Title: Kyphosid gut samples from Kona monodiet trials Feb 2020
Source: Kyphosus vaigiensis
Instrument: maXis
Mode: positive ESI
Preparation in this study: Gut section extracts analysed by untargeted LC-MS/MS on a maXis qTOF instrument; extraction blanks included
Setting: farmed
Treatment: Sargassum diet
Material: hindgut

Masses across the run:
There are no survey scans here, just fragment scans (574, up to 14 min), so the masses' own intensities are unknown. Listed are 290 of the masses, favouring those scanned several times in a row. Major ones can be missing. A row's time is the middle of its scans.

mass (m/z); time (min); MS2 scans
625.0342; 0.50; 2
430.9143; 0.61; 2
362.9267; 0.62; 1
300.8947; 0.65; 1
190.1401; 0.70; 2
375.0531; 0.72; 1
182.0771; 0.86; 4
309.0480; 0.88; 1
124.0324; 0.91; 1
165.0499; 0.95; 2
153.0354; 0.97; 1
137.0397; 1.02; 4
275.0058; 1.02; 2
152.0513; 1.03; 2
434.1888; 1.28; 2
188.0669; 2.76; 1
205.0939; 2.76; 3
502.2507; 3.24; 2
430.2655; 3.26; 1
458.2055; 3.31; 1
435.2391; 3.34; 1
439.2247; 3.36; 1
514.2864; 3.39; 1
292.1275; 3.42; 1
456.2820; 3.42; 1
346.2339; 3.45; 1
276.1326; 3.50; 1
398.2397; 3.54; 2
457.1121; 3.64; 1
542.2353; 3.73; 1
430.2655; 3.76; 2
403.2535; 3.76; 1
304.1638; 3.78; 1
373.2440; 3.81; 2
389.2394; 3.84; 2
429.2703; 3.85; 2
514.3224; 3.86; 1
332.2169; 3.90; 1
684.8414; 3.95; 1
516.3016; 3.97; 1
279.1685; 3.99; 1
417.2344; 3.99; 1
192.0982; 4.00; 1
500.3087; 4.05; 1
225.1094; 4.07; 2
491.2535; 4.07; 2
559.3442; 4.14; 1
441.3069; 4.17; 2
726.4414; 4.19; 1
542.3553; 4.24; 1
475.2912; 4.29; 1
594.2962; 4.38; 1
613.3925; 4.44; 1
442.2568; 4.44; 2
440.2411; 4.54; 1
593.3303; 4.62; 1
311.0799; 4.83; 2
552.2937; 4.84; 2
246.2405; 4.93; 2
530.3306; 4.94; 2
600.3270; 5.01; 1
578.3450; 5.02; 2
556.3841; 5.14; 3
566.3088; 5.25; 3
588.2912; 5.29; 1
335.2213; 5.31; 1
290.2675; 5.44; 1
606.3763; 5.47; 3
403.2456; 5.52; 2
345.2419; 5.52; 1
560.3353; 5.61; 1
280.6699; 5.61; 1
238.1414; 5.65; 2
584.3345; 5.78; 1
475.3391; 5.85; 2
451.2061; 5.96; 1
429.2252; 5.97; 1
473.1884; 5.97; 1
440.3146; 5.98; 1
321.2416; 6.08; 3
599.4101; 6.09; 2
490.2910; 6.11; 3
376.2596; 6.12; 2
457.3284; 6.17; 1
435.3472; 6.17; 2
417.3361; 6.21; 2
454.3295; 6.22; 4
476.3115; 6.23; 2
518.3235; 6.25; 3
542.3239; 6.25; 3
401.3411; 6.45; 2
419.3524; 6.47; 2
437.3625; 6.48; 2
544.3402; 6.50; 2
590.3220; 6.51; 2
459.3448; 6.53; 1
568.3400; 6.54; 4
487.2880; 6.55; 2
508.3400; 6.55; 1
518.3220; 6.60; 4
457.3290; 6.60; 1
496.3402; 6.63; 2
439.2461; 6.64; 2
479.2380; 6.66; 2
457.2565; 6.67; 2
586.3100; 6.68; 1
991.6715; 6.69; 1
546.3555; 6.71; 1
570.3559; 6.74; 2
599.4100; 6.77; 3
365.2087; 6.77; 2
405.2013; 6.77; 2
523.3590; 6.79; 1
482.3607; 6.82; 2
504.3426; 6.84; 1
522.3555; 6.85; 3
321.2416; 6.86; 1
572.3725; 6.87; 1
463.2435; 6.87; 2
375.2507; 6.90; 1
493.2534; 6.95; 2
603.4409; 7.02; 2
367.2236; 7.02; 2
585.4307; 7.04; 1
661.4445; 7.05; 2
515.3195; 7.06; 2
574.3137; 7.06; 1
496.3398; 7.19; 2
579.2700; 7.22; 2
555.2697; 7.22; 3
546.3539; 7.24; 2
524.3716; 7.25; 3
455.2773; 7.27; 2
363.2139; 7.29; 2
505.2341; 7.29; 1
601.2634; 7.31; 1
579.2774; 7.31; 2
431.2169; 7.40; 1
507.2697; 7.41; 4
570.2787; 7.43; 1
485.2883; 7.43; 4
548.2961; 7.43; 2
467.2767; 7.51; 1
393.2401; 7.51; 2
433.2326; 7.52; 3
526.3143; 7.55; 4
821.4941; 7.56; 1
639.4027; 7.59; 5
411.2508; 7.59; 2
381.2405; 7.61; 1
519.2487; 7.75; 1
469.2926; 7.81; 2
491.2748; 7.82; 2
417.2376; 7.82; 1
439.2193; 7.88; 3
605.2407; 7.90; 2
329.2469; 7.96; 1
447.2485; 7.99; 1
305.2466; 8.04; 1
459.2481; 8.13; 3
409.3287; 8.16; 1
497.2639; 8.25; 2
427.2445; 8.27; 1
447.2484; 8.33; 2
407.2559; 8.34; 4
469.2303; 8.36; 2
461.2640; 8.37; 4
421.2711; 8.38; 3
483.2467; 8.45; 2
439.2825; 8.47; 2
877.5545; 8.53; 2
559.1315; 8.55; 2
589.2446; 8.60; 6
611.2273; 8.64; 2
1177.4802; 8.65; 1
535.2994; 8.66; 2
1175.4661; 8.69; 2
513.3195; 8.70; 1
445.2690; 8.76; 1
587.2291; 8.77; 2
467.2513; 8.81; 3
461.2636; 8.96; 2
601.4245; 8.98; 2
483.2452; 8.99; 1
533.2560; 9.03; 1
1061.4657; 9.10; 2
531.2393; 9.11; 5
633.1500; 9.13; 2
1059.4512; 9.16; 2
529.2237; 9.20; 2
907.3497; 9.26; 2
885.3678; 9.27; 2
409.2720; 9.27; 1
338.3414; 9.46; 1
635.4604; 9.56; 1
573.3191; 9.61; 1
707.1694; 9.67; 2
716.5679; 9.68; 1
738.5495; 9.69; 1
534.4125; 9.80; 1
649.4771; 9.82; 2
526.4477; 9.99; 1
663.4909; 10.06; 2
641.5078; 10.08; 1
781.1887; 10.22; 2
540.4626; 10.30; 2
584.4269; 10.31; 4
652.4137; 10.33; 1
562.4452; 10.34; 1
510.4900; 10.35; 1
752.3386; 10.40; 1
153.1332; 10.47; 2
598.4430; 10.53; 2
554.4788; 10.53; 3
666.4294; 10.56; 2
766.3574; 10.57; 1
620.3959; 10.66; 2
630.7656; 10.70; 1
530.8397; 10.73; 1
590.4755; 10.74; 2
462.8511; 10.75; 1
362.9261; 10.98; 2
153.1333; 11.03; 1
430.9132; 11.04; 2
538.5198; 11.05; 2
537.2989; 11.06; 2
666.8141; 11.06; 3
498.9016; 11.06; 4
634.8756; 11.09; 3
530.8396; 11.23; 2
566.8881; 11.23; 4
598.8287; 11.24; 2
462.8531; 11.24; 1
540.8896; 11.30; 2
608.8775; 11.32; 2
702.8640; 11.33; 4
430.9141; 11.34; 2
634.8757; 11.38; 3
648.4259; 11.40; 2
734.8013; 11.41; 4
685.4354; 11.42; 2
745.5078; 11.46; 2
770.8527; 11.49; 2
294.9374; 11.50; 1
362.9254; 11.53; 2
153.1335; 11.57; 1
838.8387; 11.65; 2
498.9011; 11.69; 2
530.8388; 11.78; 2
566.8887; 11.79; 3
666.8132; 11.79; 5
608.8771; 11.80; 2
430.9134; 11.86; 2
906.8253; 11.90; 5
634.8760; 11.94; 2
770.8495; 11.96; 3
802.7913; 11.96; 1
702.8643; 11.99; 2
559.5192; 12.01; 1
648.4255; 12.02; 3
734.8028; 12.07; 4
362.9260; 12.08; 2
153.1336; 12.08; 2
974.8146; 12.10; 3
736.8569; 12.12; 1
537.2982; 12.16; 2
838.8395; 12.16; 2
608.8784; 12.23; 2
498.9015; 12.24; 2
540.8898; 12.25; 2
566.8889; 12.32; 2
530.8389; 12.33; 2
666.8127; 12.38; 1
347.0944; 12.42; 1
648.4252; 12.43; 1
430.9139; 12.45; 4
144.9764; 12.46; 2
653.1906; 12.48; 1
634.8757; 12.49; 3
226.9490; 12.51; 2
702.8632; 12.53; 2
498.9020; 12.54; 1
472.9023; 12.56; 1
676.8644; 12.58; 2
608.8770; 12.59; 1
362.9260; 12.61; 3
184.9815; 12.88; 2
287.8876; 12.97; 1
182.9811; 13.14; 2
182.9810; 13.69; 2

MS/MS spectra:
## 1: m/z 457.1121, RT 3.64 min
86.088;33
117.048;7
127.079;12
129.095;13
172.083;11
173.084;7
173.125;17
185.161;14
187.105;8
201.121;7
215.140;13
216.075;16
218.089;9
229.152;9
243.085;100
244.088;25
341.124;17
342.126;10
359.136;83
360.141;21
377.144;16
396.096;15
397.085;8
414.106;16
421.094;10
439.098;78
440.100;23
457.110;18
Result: [M+H]+ of C17H21N4O9P, probably flavin mononucleotide, Cc1cc2nc3c(O)nc(=O)nc-3n(CC(O)C(O)C(O)COP(=O)(O)O)c2cc1C.

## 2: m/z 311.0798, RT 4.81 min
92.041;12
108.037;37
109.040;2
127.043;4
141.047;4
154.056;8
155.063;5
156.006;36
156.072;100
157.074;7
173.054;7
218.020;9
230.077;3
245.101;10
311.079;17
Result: [M+H]+ of C12H14N4O4S; probably Sulfadimethoxine, COc1cc(NS(=O)(=O)c2ccc(N)cc2)nc(OC)n1 or a near isomer. (p = 0.73).
Ranked candidates for C12H14N4O4S [M+H]+: Sulfadimethoxine, COc1cc(NS(=O)(=O)c2ccc(N)cc2)nc(OC)n1 (0.24); Sulfadoxine, COc1ncnc(NS(=O)(=O)c2ccc(N)cc2)c1OC (0.11); sulphamoprine, COc1cc(OC)nc(NS(=O)(=O)c2ccc(N)cc2)n1 (0.03); not listed (0.62)
Peak formulas, by exact mass: 155.063 C7H11N2S+; 311.079 C12H15N4O4S+ (precursor)

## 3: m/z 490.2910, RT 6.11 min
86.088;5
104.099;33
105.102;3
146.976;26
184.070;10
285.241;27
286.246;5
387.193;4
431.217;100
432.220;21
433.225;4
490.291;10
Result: A weak lead: LPC 14:0, C22H46NO7P, [M+Na]+. (p = 0.60).
Peak formulas, by exact mass: 431.217 C19H37NaO7P+; 490.291 C22H46NNaO7P+ (precursor)

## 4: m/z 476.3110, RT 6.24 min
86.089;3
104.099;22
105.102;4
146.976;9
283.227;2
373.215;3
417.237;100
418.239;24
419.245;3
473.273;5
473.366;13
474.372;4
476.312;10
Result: A weak lead: LPC O-14:0, C22H48NO6P, [M+Na]+. (p = 0.66).
Peak formulas, by exact mass: 417.237 C19H39NaO6P+; 476.312 C22H48NNaO6P+ (precursor)

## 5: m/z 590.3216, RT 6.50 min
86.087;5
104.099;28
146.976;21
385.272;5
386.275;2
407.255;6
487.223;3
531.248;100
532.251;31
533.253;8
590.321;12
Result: A weak lead: LPC 22:6, C30H50NO7P, [M+Na]+. (p = 0.62).
Peak formulas, by exact mass: 531.248 C27H41NaO7P+; 590.321 C30H50NNaO7P+ (precursor)

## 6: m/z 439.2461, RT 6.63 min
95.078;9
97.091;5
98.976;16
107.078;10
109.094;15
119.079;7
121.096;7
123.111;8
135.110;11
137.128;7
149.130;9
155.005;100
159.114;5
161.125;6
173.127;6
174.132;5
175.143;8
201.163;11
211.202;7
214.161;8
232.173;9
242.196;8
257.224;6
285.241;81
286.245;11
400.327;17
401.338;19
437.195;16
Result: A weak lead: LPG 14:0, C20H41O9P, [M+H-H2O]+. (p = 0.69).
Peak formulas, by exact mass: 201.163 C15H21+; 285.241 C17H33O3+

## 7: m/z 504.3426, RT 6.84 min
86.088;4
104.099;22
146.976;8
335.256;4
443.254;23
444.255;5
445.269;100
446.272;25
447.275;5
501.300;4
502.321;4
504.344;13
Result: A weak lead: LPC O-16:0, C24H52NO6P, [M+Na]+. (p = 0.61).
Peak formulas, by exact mass: 445.269 C21H43NaO6P+; 504.344 C24H52NNaO6P+ (precursor)

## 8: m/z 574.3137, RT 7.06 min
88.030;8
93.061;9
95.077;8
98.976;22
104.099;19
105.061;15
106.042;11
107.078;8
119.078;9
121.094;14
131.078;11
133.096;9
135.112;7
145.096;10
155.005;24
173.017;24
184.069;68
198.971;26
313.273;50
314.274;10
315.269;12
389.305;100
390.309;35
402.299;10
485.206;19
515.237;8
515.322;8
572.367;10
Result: Probably LPS 22:4, C28H48NO9P, as [M+H]+.

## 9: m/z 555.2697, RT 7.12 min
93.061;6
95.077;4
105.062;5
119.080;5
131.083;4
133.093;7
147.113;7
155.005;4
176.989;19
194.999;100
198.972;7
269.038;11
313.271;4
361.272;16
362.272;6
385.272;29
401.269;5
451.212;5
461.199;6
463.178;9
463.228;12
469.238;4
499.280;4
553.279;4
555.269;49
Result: Probably LPG 20:4, C26H45O9P, as [M+Na]+. (p = 0.83).
Peak formulas, by exact mass: 401.269 C25H37O4+; 469.238 C24H38O7P+; 555.269 C26H45NaO9P+ (precursor)

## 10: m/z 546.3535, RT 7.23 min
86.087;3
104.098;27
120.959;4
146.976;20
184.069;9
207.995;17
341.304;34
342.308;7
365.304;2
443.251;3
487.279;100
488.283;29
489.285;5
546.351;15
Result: A weak lead: LPC 18:0, C26H54NO7P, [M+Na]+. (p = 0.69).
Peak formulas, by exact mass: 341.304 C21H41O3+; 487.279 C23H45NaO7P+; 546.351 C26H54NNaO7P+ (precursor)

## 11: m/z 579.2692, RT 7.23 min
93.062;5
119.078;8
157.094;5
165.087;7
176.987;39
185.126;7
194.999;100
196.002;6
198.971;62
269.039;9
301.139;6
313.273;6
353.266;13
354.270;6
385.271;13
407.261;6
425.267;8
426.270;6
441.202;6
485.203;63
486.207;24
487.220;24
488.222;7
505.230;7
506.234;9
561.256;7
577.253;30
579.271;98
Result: A weak lead: LPG 22:6, C28H45O9P, [M+Na]+. This scan alone may not settle the call. (p = 0.65).
Peak formulas, by exact mass: 301.139 C16H22NaO4+; 313.273 C19H37O3+; 353.266 C19H38NaO4+; 487.220 C25H37NaO6P+; 505.230 C25H39NaO7P+; 561.256 C28H43NaO8P+; 579.271 C28H45NaO9P+ (precursor)

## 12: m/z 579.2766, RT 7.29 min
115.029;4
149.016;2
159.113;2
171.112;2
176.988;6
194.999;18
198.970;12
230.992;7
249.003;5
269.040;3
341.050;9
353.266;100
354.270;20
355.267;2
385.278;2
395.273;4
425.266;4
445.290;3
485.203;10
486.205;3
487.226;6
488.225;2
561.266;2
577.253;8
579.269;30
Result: Probably SQMG 16:0, C25H48O11S, as [M+Na]+. (p = 0.70).
Peak formulas, by exact mass: 341.050 C9H18NaO10S+; 353.266 C19H38NaO4+

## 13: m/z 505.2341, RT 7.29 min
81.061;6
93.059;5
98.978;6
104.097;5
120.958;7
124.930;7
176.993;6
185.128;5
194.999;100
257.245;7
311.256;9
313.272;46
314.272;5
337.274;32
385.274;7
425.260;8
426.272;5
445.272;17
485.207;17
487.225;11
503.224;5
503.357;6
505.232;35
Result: A weak lead: LPA 22:6, C25H39O7P, [M+Na]+. This scan alone may not settle the call. (p = 0.51).
Peak formulas, by exact mass: 176.993 C3H7NaO5P+; 313.272 C19H37O3+; 337.274 C21H37O3+; 505.232 C25H39NaO7P+ (precursor)

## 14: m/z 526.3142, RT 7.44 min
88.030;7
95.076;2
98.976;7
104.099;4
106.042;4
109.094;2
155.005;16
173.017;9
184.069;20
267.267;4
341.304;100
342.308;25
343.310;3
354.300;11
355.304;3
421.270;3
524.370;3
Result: A weak lead: LPS 18:0, C24H48NO9P, [M+H]+. (p = 0.55).
Peak formulas, by exact mass: 267.267 C18H35O+; 341.304 C21H41O3+; 354.300 C21H40NO3+

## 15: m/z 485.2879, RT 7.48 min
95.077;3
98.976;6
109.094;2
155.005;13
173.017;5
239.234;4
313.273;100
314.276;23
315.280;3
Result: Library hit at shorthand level: LPG 16:0 | C22H45O9P | [M+H]+. Branching and the place of the chain on the backbone are not determined. Compound class: lysophosphatidylglycerol.
Peak formulas, by exact mass: 313.273 C19H37O3+

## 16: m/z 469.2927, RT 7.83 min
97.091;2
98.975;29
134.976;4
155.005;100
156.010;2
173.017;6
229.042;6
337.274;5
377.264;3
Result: A weak lead: LPG O-16:1, C22H45O8P, [M+H]+. This scan alone may not settle the call. (p = 0.65).
Peak formulas, by exact mass: 337.274 C21H37O3+

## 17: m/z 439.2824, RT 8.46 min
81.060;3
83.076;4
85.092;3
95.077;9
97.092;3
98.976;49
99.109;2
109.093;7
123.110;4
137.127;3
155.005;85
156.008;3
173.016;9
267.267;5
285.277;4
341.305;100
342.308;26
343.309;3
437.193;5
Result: Probably LPA 18:0, C21H43O7P, as [M+H]+.

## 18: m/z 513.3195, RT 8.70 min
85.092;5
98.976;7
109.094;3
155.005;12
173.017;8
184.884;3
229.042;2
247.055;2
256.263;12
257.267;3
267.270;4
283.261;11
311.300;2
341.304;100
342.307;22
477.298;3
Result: A weak lead: LPG 18:0, C24H49O9P, [M+H]+. This scan alone may not settle the call. (p = 0.69).
Peak formulas, by exact mass: 341.304 C21H41O3+

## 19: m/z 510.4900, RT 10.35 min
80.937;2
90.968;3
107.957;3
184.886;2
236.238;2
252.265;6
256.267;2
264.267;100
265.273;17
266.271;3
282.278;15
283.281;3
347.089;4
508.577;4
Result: [M+H]+ of Cer 18:1;O2/14:0, C32H63NO3 (rule-based lipid annotation). Double-bond positions are not determined.
Peak formulas, by exact mass: 282.278 C18H36NO+

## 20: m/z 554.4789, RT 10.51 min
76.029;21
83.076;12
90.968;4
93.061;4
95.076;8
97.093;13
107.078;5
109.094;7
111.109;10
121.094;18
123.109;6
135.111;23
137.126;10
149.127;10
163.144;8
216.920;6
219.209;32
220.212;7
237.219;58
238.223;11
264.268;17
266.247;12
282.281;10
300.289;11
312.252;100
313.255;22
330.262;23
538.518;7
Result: [M+H]+ of C33H63NO5; a weak lead is CCCCCCCCCCCCCCC(CC(=O)NCC(=O)O)OC(=O)CCCCCCCCCCC(C)C or something close to it. Some main peaks are unassigned, so the spectrum may be mixed.

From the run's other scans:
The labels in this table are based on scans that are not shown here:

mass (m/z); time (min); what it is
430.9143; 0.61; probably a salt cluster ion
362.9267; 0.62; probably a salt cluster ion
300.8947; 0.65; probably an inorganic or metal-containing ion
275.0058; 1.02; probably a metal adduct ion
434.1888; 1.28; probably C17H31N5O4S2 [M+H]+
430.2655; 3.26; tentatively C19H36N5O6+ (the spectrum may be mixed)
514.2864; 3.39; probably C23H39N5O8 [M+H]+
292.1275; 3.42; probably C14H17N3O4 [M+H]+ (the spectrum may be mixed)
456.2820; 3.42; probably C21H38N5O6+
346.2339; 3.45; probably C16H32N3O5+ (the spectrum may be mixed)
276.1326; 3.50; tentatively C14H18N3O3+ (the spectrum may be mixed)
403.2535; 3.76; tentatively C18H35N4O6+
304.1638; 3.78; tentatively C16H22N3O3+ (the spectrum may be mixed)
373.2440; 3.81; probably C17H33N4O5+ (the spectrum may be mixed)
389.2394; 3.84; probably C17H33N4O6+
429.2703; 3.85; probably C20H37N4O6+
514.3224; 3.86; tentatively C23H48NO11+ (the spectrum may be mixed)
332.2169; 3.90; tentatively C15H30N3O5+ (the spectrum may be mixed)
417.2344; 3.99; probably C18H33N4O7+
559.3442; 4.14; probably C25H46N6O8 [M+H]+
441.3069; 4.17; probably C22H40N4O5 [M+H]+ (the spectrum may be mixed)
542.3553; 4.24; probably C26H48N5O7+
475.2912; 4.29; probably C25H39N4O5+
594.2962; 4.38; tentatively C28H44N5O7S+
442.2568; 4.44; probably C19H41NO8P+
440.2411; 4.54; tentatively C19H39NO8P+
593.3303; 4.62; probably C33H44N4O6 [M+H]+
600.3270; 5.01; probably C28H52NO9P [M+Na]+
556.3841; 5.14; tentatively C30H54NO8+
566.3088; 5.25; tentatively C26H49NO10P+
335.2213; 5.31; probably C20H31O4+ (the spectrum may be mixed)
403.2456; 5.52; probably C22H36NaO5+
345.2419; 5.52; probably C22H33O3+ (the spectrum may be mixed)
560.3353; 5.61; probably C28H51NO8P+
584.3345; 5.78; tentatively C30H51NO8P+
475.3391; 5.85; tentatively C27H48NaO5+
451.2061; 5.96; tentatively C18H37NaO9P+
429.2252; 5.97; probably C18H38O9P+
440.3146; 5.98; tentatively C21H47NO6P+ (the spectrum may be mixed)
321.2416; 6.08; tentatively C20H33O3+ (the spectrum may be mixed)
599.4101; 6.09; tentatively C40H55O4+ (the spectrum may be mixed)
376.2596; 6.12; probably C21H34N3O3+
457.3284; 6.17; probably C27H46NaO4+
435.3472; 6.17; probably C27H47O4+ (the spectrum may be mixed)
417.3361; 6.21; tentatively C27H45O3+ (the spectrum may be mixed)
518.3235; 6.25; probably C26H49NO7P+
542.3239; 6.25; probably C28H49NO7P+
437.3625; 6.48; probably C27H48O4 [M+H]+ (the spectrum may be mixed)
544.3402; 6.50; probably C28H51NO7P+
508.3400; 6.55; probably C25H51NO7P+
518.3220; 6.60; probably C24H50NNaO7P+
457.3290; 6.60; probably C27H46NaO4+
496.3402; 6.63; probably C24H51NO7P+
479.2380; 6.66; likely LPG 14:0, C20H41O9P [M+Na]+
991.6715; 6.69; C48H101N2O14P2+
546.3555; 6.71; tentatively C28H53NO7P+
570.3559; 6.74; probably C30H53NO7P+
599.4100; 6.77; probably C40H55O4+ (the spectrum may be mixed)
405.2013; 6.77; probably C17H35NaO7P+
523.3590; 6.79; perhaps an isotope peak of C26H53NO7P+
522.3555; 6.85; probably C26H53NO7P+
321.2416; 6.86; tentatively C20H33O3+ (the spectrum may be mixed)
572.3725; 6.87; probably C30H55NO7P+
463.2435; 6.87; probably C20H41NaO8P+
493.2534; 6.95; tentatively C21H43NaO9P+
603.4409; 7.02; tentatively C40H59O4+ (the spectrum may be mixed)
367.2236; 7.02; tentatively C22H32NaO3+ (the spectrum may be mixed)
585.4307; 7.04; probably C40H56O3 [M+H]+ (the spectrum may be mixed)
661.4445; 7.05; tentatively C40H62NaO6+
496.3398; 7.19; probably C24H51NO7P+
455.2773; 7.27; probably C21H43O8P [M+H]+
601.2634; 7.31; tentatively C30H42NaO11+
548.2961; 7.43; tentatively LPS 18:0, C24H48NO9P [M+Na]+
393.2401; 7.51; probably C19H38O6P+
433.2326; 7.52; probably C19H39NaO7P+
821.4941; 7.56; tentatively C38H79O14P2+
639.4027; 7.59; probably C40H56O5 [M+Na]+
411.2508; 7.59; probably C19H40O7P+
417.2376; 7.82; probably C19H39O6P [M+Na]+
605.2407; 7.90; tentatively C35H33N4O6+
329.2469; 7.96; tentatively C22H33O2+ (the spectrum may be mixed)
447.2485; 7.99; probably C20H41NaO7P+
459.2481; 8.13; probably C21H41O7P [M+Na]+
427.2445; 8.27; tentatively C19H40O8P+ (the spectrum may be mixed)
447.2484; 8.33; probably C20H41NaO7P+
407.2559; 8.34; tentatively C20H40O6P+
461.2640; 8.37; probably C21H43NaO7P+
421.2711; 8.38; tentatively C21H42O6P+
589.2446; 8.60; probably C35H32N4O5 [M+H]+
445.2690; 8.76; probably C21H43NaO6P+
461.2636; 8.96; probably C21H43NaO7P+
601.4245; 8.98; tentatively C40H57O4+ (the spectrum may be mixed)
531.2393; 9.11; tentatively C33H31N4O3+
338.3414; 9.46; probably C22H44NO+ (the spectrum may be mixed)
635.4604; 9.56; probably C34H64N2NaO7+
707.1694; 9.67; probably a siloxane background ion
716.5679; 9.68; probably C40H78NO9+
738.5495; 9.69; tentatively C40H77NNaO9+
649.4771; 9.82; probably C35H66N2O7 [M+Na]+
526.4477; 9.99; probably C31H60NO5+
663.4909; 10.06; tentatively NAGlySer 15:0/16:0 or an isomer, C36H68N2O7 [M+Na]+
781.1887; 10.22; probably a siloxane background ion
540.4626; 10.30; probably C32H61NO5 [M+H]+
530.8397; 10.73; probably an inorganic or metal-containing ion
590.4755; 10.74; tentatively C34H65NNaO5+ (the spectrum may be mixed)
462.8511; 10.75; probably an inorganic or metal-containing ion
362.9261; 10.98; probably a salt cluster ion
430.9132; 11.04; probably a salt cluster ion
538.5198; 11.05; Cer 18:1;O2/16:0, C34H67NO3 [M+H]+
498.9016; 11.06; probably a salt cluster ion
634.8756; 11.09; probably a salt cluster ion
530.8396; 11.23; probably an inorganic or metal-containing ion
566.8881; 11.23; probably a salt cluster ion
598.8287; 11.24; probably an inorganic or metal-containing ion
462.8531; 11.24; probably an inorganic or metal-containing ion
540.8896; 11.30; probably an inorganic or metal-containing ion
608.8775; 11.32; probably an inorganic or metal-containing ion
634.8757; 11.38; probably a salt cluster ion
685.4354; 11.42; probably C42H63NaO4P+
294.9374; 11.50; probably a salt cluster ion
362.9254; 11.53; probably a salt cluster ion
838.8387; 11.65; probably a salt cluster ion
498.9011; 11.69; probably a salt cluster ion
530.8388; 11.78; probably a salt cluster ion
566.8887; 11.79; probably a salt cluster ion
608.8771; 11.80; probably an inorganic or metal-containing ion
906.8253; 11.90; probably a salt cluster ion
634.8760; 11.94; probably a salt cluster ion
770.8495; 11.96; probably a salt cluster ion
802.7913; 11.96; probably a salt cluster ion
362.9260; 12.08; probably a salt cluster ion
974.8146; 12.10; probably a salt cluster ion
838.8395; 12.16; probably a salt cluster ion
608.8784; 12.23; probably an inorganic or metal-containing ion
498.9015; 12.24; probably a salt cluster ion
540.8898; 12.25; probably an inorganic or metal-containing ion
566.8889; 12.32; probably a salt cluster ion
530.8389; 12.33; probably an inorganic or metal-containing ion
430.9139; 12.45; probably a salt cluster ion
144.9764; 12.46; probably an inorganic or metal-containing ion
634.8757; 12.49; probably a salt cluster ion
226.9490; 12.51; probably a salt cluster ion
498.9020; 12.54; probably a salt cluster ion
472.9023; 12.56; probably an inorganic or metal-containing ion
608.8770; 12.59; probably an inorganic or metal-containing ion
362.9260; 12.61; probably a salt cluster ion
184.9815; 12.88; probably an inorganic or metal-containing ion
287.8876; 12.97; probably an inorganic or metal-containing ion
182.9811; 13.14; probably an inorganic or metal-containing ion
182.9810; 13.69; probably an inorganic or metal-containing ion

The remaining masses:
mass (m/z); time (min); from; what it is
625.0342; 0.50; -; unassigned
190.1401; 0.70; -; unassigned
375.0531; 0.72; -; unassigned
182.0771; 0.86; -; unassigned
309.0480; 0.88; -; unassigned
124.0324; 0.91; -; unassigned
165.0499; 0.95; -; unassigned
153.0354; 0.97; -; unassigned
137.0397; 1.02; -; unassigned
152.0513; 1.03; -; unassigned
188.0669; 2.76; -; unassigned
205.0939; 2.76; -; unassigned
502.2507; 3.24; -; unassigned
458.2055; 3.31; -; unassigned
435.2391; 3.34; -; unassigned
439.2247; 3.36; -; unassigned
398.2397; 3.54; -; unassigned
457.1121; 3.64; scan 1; likely flavin mononucleotide, C17H21N4O9P [M+H]+
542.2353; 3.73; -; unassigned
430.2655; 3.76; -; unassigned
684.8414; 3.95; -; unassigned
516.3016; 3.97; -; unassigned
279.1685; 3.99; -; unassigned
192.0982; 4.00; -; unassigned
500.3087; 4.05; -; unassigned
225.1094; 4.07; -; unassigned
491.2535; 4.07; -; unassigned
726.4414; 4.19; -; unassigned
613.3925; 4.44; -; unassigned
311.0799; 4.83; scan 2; likely Sulfadimethoxine or an isomer, C12H14N4O4S [M+H]+, often an added standard
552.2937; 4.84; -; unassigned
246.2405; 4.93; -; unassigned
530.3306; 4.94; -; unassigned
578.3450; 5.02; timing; probably [M+H]+ of the molecule that gives 600.3270 (C28H52NO9P)
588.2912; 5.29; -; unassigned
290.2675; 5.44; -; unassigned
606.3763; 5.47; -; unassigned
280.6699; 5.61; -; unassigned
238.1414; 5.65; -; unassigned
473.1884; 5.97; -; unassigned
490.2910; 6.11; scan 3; tentatively LPC 14:0, C22H46NO7P [M+Na]+
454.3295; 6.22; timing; probably [M+H]+ of the molecule that gives 476.3115 (tentatively LPC O-14:0)
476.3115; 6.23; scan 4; tentatively LPC O-14:0, C22H48NO6P [M+Na]+
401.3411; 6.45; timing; probably [M+H-2H2O]+ of the molecule that gives 437.3625 (C27H48O4)
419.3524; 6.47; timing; probably [M+H-H2O]+ of the molecule that gives 437.3625 (C27H48O4)
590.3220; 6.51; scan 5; tentatively LPC 22:6, C30H50NO7P [M+Na]+
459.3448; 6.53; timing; probably [M+Na]+ of the molecule that gives 437.3625 (C27H48O4)
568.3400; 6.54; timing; probably [M+H]+ of the molecule that gives 590.3220 (tentatively LPC 22:6)
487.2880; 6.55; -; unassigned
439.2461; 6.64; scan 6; tentatively LPG 14:0, C20H41O9P [M+H-H2O]+
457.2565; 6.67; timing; probably [M+H]+ of the molecule that gives 479.2380 (likely LPG 14:0)
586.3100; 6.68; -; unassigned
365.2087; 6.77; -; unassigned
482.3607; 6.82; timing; probably [M+H]+ of the molecule that gives 504.3426 (tentatively LPC O-16:0)
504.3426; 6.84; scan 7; tentatively LPC O-16:0, C24H52NO6P [M+Na]+
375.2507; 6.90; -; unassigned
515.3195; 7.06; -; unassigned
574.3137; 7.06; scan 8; likely LPS 22:4, C28H48NO9P [M+H]+
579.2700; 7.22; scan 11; tentatively LPG 22:6, C28H45O9P [M+Na]+
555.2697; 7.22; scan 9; likely LPG 20:4, C26H45O9P [M+Na]+
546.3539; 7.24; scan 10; tentatively LPC 18:0, C26H54NO7P [M+Na]+
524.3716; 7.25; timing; probably [M+H]+ of the molecule that gives 546.3539 (tentatively LPC 18:0)
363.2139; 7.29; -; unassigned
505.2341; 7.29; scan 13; tentatively LPA 22:6, C25H39O7P [M+Na]+
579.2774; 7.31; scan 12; likely SQMG 16:0, C25H48O11S [M+Na]+
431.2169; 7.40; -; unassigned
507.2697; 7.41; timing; probably [M+Na]+ of the molecule that gives 485.2883 (putatively LPG 16:0)
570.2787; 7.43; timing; probably [M+2Na-H]+ of the molecule that gives 548.2961 (tentatively LPS 18:0)
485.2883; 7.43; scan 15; putatively LPG 16:0, C22H45O9P [M+H]+
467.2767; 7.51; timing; probably [M+H-H2O]+ of the molecule that gives 485.2883 (putatively LPG 16:0)
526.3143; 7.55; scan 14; tentatively LPS 18:0, C24H48NO9P [M+H]+
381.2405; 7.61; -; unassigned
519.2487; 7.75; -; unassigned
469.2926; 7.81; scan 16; tentatively LPG O-16:1, C22H45O8P [M+H]+
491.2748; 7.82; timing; probably [M+Na]+ of the molecule that gives 469.2926 (tentatively LPG O-16:1)
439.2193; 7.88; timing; probably [M+2Na-H]+ of the molecule that gives 417.2376 (C19H39O6P)
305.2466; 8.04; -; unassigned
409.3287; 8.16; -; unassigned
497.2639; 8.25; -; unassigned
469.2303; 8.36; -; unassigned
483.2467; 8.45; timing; probably [M+2Na-H]+ of the molecule that gives 439.2825 (likely LPA 18:0)
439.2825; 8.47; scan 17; likely LPA 18:0, C21H43O7P [M+H]+
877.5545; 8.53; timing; probably [2M+H]+ of the molecule that gives 439.2825 (likely LPA 18:0)
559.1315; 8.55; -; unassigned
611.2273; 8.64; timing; probably [M+Na]+ of the molecule that gives 589.2446 (C35H32N4O5)
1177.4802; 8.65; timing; probably [2M+H]+ of the molecule that gives 589.2446 (C35H32N4O5)
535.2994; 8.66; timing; probably [M+Na]+ of the molecule that gives 513.3195 (tentatively LPG 18:0)
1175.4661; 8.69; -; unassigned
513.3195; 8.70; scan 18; tentatively LPG 18:0, C24H49O9P [M+H]+
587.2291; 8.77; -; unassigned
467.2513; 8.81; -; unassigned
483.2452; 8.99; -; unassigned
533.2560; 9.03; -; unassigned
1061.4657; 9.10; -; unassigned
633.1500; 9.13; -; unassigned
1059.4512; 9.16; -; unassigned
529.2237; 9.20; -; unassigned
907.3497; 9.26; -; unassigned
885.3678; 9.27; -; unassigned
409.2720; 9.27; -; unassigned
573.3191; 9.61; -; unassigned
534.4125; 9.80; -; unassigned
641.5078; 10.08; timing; probably [M+H]+ of the molecule that gives 663.4909 (tentatively NAGlySer 15:0/16:0 or an isomer)
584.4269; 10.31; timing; probably [M+2Na-H]+ of the molecule that gives 540.4626 (C32H61NO5)
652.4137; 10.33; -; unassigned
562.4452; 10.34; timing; probably [M+Na]+ of the molecule that gives 540.4626 (C32H61NO5)
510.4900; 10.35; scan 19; Cer 18:1;O2/14:0, C32H63NO3 [M+H]+
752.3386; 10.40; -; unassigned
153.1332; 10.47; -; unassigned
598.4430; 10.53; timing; probably [M+2Na-H]+ of the molecule that gives 554.4788 (C33H63NO5)
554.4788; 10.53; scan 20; tentatively CCCCCCCCCCCCCCC(CC(=O)NCC(=O)O)OC(=O)CCCCCCCCCCC(C)C or an isomer, C33H63NO5 [M+H]+ (the spectrum may be mixed)
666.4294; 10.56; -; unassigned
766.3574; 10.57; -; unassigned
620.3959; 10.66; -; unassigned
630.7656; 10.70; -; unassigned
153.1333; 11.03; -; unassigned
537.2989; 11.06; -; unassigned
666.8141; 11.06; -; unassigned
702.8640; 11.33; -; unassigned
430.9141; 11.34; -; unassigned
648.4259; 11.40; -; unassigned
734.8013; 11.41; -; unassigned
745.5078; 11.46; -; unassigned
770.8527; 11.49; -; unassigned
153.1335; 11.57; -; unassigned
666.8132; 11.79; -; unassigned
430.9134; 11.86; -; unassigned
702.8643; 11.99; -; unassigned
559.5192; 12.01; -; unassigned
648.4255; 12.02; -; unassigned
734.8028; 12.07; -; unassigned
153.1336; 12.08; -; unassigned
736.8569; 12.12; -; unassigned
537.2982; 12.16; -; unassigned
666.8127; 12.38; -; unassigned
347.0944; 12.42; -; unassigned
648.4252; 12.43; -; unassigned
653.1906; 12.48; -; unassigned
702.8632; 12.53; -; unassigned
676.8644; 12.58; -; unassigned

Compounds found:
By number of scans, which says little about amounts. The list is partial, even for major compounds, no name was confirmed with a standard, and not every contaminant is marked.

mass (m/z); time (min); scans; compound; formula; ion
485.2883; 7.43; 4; putatively LPG 16:0; C22H45O9P; [M+H]+
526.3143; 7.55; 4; tentatively LPS 18:0; C24H48NO9P; [M+H]+
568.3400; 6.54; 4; tentatively LPC 22:6; C30H50NO7P; probably [M+H]+
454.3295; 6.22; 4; tentatively LPC O-14:0; C22H48NO6P; probably [M+H]+
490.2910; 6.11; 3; tentatively LPC 14:0; C22H46NO7P; [M+Na]+
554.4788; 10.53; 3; tentatively CCCCCCCCCCCCCCC(CC(=O)NCC(=O)O)OC(=O)CCCCCCCCCCC(C)C or an isomer (the spectrum may be mixed); C33H63NO5; [M+H]+
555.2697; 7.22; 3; likely LPG 20:4; C26H45O9P; [M+Na]+
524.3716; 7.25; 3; tentatively LPC 18:0; C26H54NO7P; probably [M+H]+
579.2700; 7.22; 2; tentatively LPG 22:6; C28H45O9P; [M+Na]+
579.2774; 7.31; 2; likely SQMG 16:0; C25H48O11S; [M+Na]+
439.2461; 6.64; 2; tentatively LPG 14:0; C20H41O9P; [M+H-H2O]+
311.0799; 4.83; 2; likely Sulfadimethoxine or an isomer, often an added standard; C12H14N4O4S; [M+H]+
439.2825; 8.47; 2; likely LPA 18:0; C21H43O7P; [M+H]+
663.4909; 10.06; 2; tentatively NAGlySer 15:0/16:0 or an isomer; C36H68N2O7; [M+Na]+
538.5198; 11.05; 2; Cer 18:1;O2/16:0; C34H67NO3; [M+H]+
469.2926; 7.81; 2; tentatively LPG O-16:1; C22H45O8P; [M+H]+
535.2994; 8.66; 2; tentatively LPG 18:0; C24H49O9P; probably [M+Na]+
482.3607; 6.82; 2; tentatively LPC O-16:0; C24H52NO6P; probably [M+H]+
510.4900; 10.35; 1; Cer 18:1;O2/14:0; C32H63NO3; [M+H]+
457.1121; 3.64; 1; likely flavin mononucleotide; C17H21N4O9P; [M+H]+
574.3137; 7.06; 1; likely LPS 22:4; C28H48NO9P; [M+H]+
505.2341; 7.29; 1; tentatively LPA 22:6; C25H39O7P; [M+Na]+